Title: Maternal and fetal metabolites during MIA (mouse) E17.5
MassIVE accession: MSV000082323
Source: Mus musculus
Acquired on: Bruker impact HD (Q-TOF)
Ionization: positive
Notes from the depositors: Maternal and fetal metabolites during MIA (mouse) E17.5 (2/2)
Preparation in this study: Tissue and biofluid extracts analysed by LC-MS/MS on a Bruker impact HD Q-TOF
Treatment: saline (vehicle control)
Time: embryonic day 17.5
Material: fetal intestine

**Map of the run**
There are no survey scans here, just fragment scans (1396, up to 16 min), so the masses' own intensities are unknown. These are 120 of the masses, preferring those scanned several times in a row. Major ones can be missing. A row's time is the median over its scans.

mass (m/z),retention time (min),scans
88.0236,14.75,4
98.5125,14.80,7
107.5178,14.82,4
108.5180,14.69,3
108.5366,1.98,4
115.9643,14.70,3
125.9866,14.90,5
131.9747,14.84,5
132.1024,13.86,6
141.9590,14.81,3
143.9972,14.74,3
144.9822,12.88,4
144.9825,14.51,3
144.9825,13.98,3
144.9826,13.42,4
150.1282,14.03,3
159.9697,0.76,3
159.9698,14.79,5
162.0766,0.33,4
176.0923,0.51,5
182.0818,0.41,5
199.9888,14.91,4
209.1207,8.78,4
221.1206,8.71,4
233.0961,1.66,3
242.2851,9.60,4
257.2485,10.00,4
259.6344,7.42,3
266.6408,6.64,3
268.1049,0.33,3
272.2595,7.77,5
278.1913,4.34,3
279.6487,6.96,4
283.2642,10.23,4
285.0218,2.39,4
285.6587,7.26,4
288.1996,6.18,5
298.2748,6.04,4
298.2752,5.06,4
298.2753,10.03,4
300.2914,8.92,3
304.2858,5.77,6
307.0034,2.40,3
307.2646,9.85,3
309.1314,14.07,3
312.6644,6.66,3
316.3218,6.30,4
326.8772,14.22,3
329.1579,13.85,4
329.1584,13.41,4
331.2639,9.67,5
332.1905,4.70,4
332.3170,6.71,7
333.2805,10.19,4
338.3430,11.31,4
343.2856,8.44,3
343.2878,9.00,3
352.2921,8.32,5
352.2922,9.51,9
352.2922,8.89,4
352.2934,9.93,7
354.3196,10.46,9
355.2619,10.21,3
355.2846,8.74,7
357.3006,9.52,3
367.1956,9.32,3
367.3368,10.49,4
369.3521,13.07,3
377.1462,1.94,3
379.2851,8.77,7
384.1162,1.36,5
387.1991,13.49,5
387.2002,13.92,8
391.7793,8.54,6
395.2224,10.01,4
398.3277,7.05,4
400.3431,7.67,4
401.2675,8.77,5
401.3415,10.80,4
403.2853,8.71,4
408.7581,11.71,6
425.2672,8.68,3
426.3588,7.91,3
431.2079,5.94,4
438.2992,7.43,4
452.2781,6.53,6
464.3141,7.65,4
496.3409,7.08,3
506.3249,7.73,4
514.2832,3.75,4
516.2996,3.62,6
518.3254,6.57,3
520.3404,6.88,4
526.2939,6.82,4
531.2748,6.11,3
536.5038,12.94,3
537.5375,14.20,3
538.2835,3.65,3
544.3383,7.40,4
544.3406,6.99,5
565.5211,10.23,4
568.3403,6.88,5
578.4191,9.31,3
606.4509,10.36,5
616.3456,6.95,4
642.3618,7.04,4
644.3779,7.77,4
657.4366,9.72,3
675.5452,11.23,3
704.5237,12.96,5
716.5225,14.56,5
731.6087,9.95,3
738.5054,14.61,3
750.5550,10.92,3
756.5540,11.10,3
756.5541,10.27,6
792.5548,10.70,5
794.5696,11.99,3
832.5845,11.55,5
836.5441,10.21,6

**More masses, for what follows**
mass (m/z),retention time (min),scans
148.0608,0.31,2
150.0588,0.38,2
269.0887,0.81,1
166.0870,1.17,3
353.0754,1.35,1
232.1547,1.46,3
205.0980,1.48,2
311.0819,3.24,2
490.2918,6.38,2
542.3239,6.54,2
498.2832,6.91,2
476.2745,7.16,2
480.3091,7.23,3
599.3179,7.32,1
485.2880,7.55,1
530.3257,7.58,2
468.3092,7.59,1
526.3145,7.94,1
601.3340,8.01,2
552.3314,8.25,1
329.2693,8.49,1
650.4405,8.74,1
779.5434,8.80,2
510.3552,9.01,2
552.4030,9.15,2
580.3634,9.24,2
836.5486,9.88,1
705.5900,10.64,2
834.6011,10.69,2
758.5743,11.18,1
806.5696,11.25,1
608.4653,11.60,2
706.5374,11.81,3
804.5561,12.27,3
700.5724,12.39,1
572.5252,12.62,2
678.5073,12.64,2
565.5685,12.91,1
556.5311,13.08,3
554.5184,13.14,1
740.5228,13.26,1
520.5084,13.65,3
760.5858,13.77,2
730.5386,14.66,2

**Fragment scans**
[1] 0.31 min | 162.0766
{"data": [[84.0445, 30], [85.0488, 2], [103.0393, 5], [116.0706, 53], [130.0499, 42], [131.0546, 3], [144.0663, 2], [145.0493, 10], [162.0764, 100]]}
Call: [M+H]+, C6H11NO4, C(=O)(CCC(N)C(=O)O)OC, Glutamic acid gamma methyl ester [level 2].
Peak formulas, by exact mass: 84.0445 C4H6NO+ (loss of C2H6O3); 103.0393 C4H7O3+ (loss of C2H5NO); 116.0706 C5H10NO2+ (loss of CH2O2); 130.0499 C5H8NO3+ (loss of CH4O); 144.0663 C6H10NO3+ (loss of H2O); 145.0493 C6H9O4+ (loss of NH3); 162.0764 precursor

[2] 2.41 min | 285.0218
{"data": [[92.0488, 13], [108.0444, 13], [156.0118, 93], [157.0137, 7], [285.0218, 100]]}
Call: Level 2: Sulfachloropyridazine | C10H9ClN4O2S | [M+H]+ | Nc1ccc(S(=O)(=O)Nc2ccc(Cl)nn2)cc1 The spectrum does not separate it from Sulfaclozine (Nc1ccc(S(=O)(=O)Nc2cncc(Cl)n2)cc1).
Peak formulas, by exact mass: 92.0488 C6H6N+; 108.0444 C6H6NO+; 156.0118 C6H6NO2S+; 285.0218 precursor

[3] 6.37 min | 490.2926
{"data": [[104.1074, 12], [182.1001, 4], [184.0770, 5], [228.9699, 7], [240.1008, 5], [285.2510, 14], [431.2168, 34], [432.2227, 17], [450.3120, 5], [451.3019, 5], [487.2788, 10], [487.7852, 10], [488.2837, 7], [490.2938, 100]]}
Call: Probably LPC 14:0, C22H46NO7P, as [M+Na]+.

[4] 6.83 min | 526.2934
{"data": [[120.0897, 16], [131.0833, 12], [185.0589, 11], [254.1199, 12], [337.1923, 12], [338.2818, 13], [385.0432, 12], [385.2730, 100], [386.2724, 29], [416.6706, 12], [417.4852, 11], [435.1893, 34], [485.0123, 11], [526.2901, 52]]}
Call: Fragments are those of a lysophosphatidylethanolamine. Mass fits LPE 22:6, C27H44NO7P, as [M+H]+.
Peak formulas, by exact mass: 337.1923 C19H30O3P+; 526.2901 precursor

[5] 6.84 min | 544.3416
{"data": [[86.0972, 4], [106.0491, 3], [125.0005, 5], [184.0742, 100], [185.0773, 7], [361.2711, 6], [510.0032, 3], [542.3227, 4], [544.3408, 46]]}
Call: lysophosphatidylcholine; LPC 20:4; C28H50NO7P; [M+H]+. The chain is known only by its carbons and double bonds.
Peak formulas, by exact mass: 125.0005 C2H6O4P+; 184.0742 C5H15NO4P+; 544.3408 precursor

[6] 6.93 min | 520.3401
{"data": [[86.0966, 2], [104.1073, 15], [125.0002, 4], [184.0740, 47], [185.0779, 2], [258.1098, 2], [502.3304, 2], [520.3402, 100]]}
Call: LPC 18:2, C26H50NO7P, [M+H]+; lysophosphatidylcholine by its class-specific fragments.
Peak formulas, by exact mass: 104.1073 C5H14NO+; 125.0002 C2H6O4P+; 184.0740 C5H15NO4P+; 502.3304 C26H49NO6P+ (loss of H2O); 520.3402 precursor

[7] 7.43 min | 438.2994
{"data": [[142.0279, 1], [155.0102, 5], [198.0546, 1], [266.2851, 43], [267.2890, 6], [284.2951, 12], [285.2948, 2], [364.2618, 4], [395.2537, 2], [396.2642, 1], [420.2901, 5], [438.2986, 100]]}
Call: [M+H]+ of C21H44NO6P. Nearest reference: LPE O-16:1; the fit is partial.
Peak formulas, by exact mass: 155.0102 C3H8O5P+; 266.2851 C18H36N+; 284.2951 C18H38NO+; 364.2618 C18H39NO4P+ (loss of C3H6O2); 420.2901 C21H43NO5P+ (loss of H2O); 438.2986 precursor

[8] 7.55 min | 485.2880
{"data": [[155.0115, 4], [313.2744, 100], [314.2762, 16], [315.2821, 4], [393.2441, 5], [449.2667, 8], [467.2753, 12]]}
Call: LPG 16:0, C22H45O9P, [M+H]+ (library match). Class: lysophosphatidylglycerol.
Peak formulas, by exact mass: 155.0115 C3H8O5P+; 313.2744 C19H37O3+; 449.2667 C22H42O7P+ (loss of 2 H2O)

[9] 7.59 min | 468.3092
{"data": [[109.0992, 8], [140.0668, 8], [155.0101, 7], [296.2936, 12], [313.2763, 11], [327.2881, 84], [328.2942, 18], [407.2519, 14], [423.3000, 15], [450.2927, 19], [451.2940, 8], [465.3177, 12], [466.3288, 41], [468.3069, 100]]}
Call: lysophosphatidylethanolamine; LPE 17:0; C22H46NO7P; [M+H]+.
Peak formulas, by exact mass: 155.0101 C3H8O5P+; 468.3069 precursor

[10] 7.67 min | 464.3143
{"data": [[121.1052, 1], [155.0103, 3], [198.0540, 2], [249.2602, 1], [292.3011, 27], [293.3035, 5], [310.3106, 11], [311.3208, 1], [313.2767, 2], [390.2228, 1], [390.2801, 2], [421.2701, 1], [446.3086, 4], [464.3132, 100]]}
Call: C23H46NO6P, [M+H]+: LPE O-18:2 or an isomer (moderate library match). Belongs to ether lysophosphatidylethanolamine.
Peak formulas, by exact mass: 155.0103 C3H8O5P+; 198.0540 C5H13NO5P+; 292.3011 C20H38N+; 310.3106 C20H40NO+; 464.3132 precursor

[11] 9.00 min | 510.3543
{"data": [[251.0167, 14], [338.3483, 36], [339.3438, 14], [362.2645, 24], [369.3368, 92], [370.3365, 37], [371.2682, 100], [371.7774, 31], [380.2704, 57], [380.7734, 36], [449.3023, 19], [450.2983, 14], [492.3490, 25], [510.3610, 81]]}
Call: [M+H]+ of LPE 20:0, C25H52NO7P (rule-based lipid annotation). Branching and the place of the chain on the backbone are not determined.
Peak formulas, by exact mass: 369.3368 C23H45O3+; 449.3023 C23H46O6P+ (loss of C2H7NO); 450.2983 C22H45NO6P+ (loss of C3H8O); 510.3610 precursor

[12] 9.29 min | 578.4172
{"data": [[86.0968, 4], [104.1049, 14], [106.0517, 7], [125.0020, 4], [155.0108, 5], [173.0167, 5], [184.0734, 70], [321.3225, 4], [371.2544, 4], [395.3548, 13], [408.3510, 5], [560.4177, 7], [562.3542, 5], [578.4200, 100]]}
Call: [M+H]+ of LPC 22:1, C30H60NO7P. Confidence 0.91.
Peak formulas, by exact mass: 86.0968 C5H12N+; 155.0108 C3H8O5P+; 184.0734 C5H15NO4P+; 371.2544 C17H40O6P+; 578.4200 precursor

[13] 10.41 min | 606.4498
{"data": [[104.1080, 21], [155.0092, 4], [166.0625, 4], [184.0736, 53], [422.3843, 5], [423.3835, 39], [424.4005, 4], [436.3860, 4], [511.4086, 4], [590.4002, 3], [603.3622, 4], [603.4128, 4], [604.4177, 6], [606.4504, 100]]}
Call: Fragments are those of a lysophosphatidylcholine. Mass fits LPC 24:1, C32H64NO7P, as [M+H]+.
Peak formulas, by exact mass: 104.1080 C5H14NO+; 166.0625 C5H13NO3P+; 184.0736 C5H15NO4P+; 423.3835 C27H51O3+; 606.4504 precursor

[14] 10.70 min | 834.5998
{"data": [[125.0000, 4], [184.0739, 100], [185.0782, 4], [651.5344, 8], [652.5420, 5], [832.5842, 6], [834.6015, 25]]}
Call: phosphatidylcholine; PC 40:6; C48H84NO8P; [M+H]+.
Peak formulas, by exact mass: 184.0739 C5H15NO4P+; 652.5420 C39H75NO4P+; 834.6015 precursor

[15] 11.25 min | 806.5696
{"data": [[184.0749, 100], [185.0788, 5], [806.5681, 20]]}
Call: [M+H]+ of PC 38:6, C46H80NO8P (rule-based lipid annotation).

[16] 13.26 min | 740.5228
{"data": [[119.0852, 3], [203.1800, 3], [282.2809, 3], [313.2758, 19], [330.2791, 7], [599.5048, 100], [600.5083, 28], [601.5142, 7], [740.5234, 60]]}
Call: Level 3: PE 36:4 | C41H74NO8P | [M+H]+.
Peak formulas, by exact mass: 313.2758 C19H37O3+; 330.2791 C22H36NO+; 599.5048 C39H67O4+; 740.5234 precursor

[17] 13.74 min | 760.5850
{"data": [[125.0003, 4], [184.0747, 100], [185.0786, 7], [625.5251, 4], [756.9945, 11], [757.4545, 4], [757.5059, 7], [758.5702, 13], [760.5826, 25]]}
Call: Level 3: PC 34:1 | C42H82NO8P | [M+H]+.
Peak formulas, by exact mass: 125.0003 C2H6O4P+; 760.5826 precursor

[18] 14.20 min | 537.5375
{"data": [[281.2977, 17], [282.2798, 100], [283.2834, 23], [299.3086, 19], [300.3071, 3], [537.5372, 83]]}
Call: Tentatively N-[2-(hexadecanoylamino)ethyl]hexadecanamide, CCCCCCCCCCCCCCCC(=O)NCCNC(=O)CCCCCCCCCCCCCCC or a related isomer (C34H68N2O2, [M+H]+). Confidence 0.67. Likely class: Fatty Acyls. This scan alone may not settle the call.
Peak formulas, by exact mass: 282.2798 C18H36NO+; 537.5372 precursor

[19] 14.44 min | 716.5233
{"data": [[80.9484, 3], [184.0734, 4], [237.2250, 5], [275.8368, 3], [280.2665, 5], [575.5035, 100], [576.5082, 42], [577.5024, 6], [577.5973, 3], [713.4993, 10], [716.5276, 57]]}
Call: [M+H]+ of PE 34:2, C39H74NO8P (rule-based lipid annotation).
Peak formulas, by exact mass: 575.5035 C37H67O4+; 716.5276 precursor

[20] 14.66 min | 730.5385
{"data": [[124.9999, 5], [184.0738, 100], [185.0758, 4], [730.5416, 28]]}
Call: [M+H]+ of PC 32:2, C40H76NO8P (rule-based lipid annotation).
Peak formulas, by exact mass: 124.9999 C2H6O4P+; 184.0738 C5H15NO4P+; 730.5416 precursor

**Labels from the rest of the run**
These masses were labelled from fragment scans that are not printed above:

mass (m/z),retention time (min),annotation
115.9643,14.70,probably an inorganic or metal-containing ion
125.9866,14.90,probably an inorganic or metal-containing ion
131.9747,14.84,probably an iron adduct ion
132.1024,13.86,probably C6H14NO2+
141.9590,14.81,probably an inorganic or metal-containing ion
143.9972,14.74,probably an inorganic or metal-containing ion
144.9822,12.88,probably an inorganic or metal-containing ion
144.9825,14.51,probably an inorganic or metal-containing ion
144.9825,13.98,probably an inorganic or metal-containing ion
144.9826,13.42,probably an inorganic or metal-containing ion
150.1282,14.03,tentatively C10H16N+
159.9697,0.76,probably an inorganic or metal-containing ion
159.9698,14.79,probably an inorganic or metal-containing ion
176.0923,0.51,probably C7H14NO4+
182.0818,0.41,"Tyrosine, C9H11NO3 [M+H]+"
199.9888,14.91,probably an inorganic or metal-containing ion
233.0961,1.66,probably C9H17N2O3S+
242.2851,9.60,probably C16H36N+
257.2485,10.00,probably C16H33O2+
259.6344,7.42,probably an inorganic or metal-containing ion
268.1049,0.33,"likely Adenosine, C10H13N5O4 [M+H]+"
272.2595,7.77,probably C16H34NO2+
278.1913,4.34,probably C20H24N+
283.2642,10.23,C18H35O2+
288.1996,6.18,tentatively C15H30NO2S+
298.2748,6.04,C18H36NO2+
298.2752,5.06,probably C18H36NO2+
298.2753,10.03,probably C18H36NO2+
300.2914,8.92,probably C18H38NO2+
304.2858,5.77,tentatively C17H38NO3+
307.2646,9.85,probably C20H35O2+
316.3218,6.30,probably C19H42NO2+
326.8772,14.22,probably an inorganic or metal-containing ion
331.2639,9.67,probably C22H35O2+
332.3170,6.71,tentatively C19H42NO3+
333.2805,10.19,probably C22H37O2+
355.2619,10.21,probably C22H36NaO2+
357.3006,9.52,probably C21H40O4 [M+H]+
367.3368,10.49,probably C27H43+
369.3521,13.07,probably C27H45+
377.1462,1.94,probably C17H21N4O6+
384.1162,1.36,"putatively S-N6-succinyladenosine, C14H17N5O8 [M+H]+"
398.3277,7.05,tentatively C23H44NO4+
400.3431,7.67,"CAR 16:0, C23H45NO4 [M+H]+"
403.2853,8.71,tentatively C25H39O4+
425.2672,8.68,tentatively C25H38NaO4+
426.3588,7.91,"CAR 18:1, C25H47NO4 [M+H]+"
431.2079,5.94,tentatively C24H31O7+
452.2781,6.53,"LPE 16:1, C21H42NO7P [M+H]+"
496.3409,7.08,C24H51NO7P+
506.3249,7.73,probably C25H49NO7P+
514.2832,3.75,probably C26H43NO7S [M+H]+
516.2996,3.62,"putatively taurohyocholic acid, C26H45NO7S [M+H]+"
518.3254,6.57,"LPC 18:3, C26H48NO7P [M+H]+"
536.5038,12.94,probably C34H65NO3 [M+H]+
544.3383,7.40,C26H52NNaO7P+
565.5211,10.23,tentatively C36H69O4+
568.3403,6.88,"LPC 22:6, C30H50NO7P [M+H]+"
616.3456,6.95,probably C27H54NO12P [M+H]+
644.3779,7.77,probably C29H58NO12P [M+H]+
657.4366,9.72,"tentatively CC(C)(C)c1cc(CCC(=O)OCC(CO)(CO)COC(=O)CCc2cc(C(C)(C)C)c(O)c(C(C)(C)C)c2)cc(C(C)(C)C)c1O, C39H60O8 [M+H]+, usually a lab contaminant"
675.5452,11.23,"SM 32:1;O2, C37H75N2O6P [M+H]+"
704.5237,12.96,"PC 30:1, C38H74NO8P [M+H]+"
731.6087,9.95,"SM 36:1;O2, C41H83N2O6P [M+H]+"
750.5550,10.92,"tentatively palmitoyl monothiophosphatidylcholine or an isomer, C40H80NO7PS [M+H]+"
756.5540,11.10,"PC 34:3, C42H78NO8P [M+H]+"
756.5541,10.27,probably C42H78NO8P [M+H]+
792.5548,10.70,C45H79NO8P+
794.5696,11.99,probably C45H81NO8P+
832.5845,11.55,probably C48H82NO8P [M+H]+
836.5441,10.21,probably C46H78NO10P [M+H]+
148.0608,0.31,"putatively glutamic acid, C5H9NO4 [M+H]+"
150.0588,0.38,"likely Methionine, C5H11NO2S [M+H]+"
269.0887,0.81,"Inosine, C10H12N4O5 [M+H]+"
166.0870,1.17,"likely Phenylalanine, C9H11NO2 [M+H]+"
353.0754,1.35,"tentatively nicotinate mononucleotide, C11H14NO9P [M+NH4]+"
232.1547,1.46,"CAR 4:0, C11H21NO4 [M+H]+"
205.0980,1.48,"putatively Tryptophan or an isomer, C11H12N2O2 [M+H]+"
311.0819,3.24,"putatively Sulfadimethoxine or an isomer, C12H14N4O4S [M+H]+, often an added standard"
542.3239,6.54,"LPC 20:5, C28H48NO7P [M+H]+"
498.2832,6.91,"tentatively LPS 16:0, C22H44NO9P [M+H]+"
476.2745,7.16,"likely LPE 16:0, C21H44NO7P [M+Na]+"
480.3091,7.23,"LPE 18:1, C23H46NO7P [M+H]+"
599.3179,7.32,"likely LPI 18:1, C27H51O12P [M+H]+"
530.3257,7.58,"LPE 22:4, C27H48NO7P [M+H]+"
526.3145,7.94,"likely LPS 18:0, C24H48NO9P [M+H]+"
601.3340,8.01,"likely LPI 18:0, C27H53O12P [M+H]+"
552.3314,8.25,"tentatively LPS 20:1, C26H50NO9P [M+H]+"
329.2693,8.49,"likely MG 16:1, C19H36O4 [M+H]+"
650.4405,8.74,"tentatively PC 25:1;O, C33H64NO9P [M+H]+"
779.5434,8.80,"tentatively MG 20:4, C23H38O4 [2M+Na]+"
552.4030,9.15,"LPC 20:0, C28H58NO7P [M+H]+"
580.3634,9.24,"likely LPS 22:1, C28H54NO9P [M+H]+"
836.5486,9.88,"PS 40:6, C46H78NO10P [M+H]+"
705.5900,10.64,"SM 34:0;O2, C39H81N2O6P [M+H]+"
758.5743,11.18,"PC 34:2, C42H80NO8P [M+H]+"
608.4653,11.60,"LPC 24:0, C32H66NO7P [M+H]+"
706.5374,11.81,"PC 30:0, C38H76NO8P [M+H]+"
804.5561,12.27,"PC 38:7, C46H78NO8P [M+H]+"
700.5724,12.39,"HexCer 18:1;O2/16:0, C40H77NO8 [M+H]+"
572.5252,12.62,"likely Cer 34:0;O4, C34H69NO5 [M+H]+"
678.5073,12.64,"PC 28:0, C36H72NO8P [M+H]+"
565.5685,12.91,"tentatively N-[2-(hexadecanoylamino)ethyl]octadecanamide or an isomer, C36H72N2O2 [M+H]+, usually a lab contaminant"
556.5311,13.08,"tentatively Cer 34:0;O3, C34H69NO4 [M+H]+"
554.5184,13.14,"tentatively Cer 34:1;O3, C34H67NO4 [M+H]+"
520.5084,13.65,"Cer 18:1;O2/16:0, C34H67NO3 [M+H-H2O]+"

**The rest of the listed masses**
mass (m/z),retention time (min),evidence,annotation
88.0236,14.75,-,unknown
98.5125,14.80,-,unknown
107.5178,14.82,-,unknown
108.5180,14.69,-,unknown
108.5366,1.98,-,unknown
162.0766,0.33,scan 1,"putatively Glutamic acid gamma methyl ester, C6H11NO4 [M+H]+"
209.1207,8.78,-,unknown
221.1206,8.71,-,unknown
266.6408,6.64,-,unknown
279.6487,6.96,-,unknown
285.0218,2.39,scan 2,"putatively Sulfachloropyridazine or an isomer, C10H9ClN4O2S [M+H]+, often an added standard"
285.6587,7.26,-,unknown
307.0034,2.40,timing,"probably [M+Na]+ of the molecule that gives 285.0218 (putatively Sulfachloropyridazine or an isomer), often an added standard"
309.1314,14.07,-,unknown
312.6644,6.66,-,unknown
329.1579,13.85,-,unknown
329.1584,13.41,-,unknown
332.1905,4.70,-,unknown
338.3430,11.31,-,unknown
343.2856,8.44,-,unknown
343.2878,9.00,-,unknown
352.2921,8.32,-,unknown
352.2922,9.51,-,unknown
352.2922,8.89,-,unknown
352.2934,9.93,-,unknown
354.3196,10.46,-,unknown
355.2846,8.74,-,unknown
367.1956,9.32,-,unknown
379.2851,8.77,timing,probably [M+H]+ of the molecule that gives 779.5434 (tentatively MG 20:4)
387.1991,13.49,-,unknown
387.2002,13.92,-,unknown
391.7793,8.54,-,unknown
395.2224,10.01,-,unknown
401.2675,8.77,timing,probably [M+Na]+ of the molecule that gives 779.5434 (tentatively MG 20:4)
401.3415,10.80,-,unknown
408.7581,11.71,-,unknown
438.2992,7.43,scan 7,"tentatively LPE O-16:1 or an isomer, C21H44NO6P [M+H]+"
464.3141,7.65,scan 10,"tentatively LPE O-18:2 or an isomer, C23H46NO6P [M+H]+"
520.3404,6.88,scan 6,"LPC 18:2, C26H50NO7P [M+H]+"
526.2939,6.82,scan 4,"LPE 22:6, C27H44NO7P [M+H]+"
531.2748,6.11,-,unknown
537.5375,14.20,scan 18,"tentatively N-[2-(hexadecanoylamino)ethyl]hexadecanamide or an isomer, C34H68N2O2 [M+H]+, usually a lab contaminant"
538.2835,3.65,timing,probably [M+Na]+ of the molecule that gives 516.2996 (putatively taurohyocholic acid)
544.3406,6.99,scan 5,"LPC 20:4, C28H50NO7P [M+H]+"
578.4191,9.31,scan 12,"LPC 22:1, C30H60NO7P [M+H]+"
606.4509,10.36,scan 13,"LPC 24:1, C32H64NO7P [M+H]+"
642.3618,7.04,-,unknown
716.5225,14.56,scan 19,"PE 34:2, C39H74NO8P [M+H]+"
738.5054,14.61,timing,probably [M+Na]+ of the molecule that gives 716.5225 (PE 34:2)
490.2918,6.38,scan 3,"likely LPC 14:0, C22H46NO7P [M+Na]+"
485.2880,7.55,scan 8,"putatively LPG 16:0, C22H45O9P [M+H]+"
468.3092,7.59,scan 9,"LPE 17:0, C22H46NO7P [M+H]+"
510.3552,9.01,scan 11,"LPE 20:0, C25H52NO7P [M+H]+"
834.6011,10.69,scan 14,"PC 40:6, C48H84NO8P [M+H]+"
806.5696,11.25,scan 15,"PC 38:6, C46H80NO8P [M+H]+"
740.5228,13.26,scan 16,"PE 36:4, C41H74NO8P [M+H]+"
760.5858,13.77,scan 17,"PC 34:1, C42H82NO8P [M+H]+"
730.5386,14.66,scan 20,"PC 32:2, C40H76NO8P [M+H]+"

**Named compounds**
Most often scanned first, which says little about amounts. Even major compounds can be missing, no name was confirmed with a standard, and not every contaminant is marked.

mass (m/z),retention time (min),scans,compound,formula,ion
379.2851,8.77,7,tentatively MG 20:4,C23H38O4,probably [M+H]+
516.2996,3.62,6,putatively taurohyocholic acid,C26H45NO7S,[M+H]+
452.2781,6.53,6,LPE 16:1,C21H42NO7P,[M+H]+
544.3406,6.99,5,LPC 20:4,C28H50NO7P,[M+H]+
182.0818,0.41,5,Tyrosine,C9H11NO3,[M+H]+
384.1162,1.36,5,putatively S-N6-succinyladenosine,C14H17N5O8,[M+H]+
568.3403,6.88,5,LPC 22:6,C30H50NO7P,[M+H]+
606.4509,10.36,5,LPC 24:1,C32H64NO7P,[M+H]+
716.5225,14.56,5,PE 34:2,C39H74NO8P,[M+H]+
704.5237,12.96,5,PC 30:1,C38H74NO8P,[M+H]+
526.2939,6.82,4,LPE 22:6,C27H44NO7P,[M+H]+
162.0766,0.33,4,putatively Glutamic acid gamma methyl ester,C6H11NO4,[M+H]+
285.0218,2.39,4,"putatively Sulfachloropyridazine or an isomer, often an added standard",C10H9ClN4O2S,[M+H]+
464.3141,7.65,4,tentatively LPE O-18:2 or an isomer,C23H46NO6P,[M+H]+
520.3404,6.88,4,LPC 18:2,C26H50NO7P,[M+H]+
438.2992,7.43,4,tentatively LPE O-16:1 or an isomer,C21H44NO6P,[M+H]+
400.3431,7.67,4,CAR 16:0,C23H45NO4,[M+H]+
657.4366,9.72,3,"tentatively CC(C)(C)c1cc(CCC(=O)OCC(CO)(CO)COC(=O)CCc2cc(C(C)(C)C)c(O)c(C(C)(C)C)c2)cc(C(C)(C)C)c1O, usually a lab contaminant",C39H60O8,[M+H]+
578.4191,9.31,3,LPC 22:1,C30H60NO7P,[M+H]+
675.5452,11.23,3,SM 32:1;O2,C37H75N2O6P,[M+H]+
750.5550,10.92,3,tentatively palmitoyl monothiophosphatidylcholine or an isomer,C40H80NO7PS,[M+H]+
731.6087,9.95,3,SM 36:1;O2,C41H83N2O6P,[M+H]+
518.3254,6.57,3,LPC 18:3,C26H48NO7P,[M+H]+
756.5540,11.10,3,PC 34:3,C42H78NO8P,[M+H]+
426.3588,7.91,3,CAR 18:1,C25H47NO4,[M+H]+
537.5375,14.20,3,"tentatively N-[2-(hexadecanoylamino)ethyl]hexadecanamide or an isomer, usually a lab contaminant",C34H68N2O2,[M+H]+
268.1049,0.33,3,likely Adenosine,C10H13N5O4,[M+H]+
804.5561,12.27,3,PC 38:7,C46H78NO8P,[M+H]+
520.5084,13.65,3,Cer 18:1;O2/16:0,C34H67NO3,[M+H-H2O]+
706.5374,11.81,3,PC 30:0,C38H76NO8P,[M+H]+
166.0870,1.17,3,likely Phenylalanine,C9H11NO2,[M+H]+
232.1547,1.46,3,CAR 4:0,C11H21NO4,[M+H]+
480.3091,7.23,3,LPE 18:1,C23H46NO7P,[M+H]+
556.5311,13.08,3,tentatively Cer 34:0;O3,C34H69NO4,[M+H]+
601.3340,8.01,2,likely LPI 18:0,C27H53O12P,[M+H]+
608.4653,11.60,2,LPC 24:0,C32H66NO7P,[M+H]+
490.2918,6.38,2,likely LPC 14:0,C22H46NO7P,[M+Na]+
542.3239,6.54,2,LPC 20:5,C28H48NO7P,[M+H]+
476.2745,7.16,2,likely LPE 16:0,C21H44NO7P,[M+Na]+
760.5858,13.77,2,PC 34:1,C42H82NO8P,[M+H]+
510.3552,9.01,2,LPE 20:0,C25H52NO7P,[M+H]+
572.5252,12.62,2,likely Cer 34:0;O4,C34H69NO5,[M+H]+
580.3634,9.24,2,likely LPS 22:1,C28H54NO9P,[M+H]+
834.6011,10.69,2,PC 40:6,C48H84NO8P,[M+H]+
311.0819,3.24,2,"putatively Sulfadimethoxine or an isomer, often an added standard",C12H14N4O4S,[M+H]+
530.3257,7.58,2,LPE 22:4,C27H48NO7P,[M+H]+
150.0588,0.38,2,likely Methionine,C5H11NO2S,[M+H]+
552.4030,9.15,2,LPC 20:0,C28H58NO7P,[M+H]+
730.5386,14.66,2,PC 32:2,C40H76NO8P,[M+H]+
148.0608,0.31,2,putatively glutamic acid,C5H9NO4,[M+H]+
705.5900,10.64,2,SM 34:0;O2,C39H81N2O6P,[M+H]+
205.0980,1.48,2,putatively Tryptophan or an isomer,C11H12N2O2,[M+H]+
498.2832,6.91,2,tentatively LPS 16:0,C22H44NO9P,[M+H]+
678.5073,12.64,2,PC 28:0,C36H72NO8P,[M+H]+
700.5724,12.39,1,HexCer 18:1;O2/16:0,C40H77NO8,[M+H]+
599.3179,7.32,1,likely LPI 18:1,C27H51O12P,[M+H]+
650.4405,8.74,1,tentatively PC 25:1;O,C33H64NO9P,[M+H]+
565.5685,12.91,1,"tentatively N-[2-(hexadecanoylamino)ethyl]octadecanamide or an isomer, usually a lab contaminant",C36H72N2O2,[M+H]+
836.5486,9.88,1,PS 40:6,C46H78NO10P,[M+H]+
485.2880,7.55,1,putatively LPG 16:0,C22H45O9P,[M+H]+
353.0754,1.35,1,tentatively nicotinate mononucleotide,C11H14NO9P,[M+NH4]+
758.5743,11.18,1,PC 34:2,C42H80NO8P,[M+H]+
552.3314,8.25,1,tentatively LPS 20:1,C26H50NO9P,[M+H]+
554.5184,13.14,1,tentatively Cer 34:1;O3,C34H67NO4,[M+H]+
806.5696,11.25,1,PC 38:6,C46H80NO8P,[M+H]+
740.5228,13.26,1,PE 36:4,C41H74NO8P,[M+H]+
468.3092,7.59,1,LPE 17:0,C22H46NO7P,[M+H]+
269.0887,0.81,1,Inosine,C10H12N4O5,[M+H]+
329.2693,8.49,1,likely MG 16:1,C19H36O4,[M+H]+
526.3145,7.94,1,likely LPS 18:0,C24H48NO9P,[M+H]+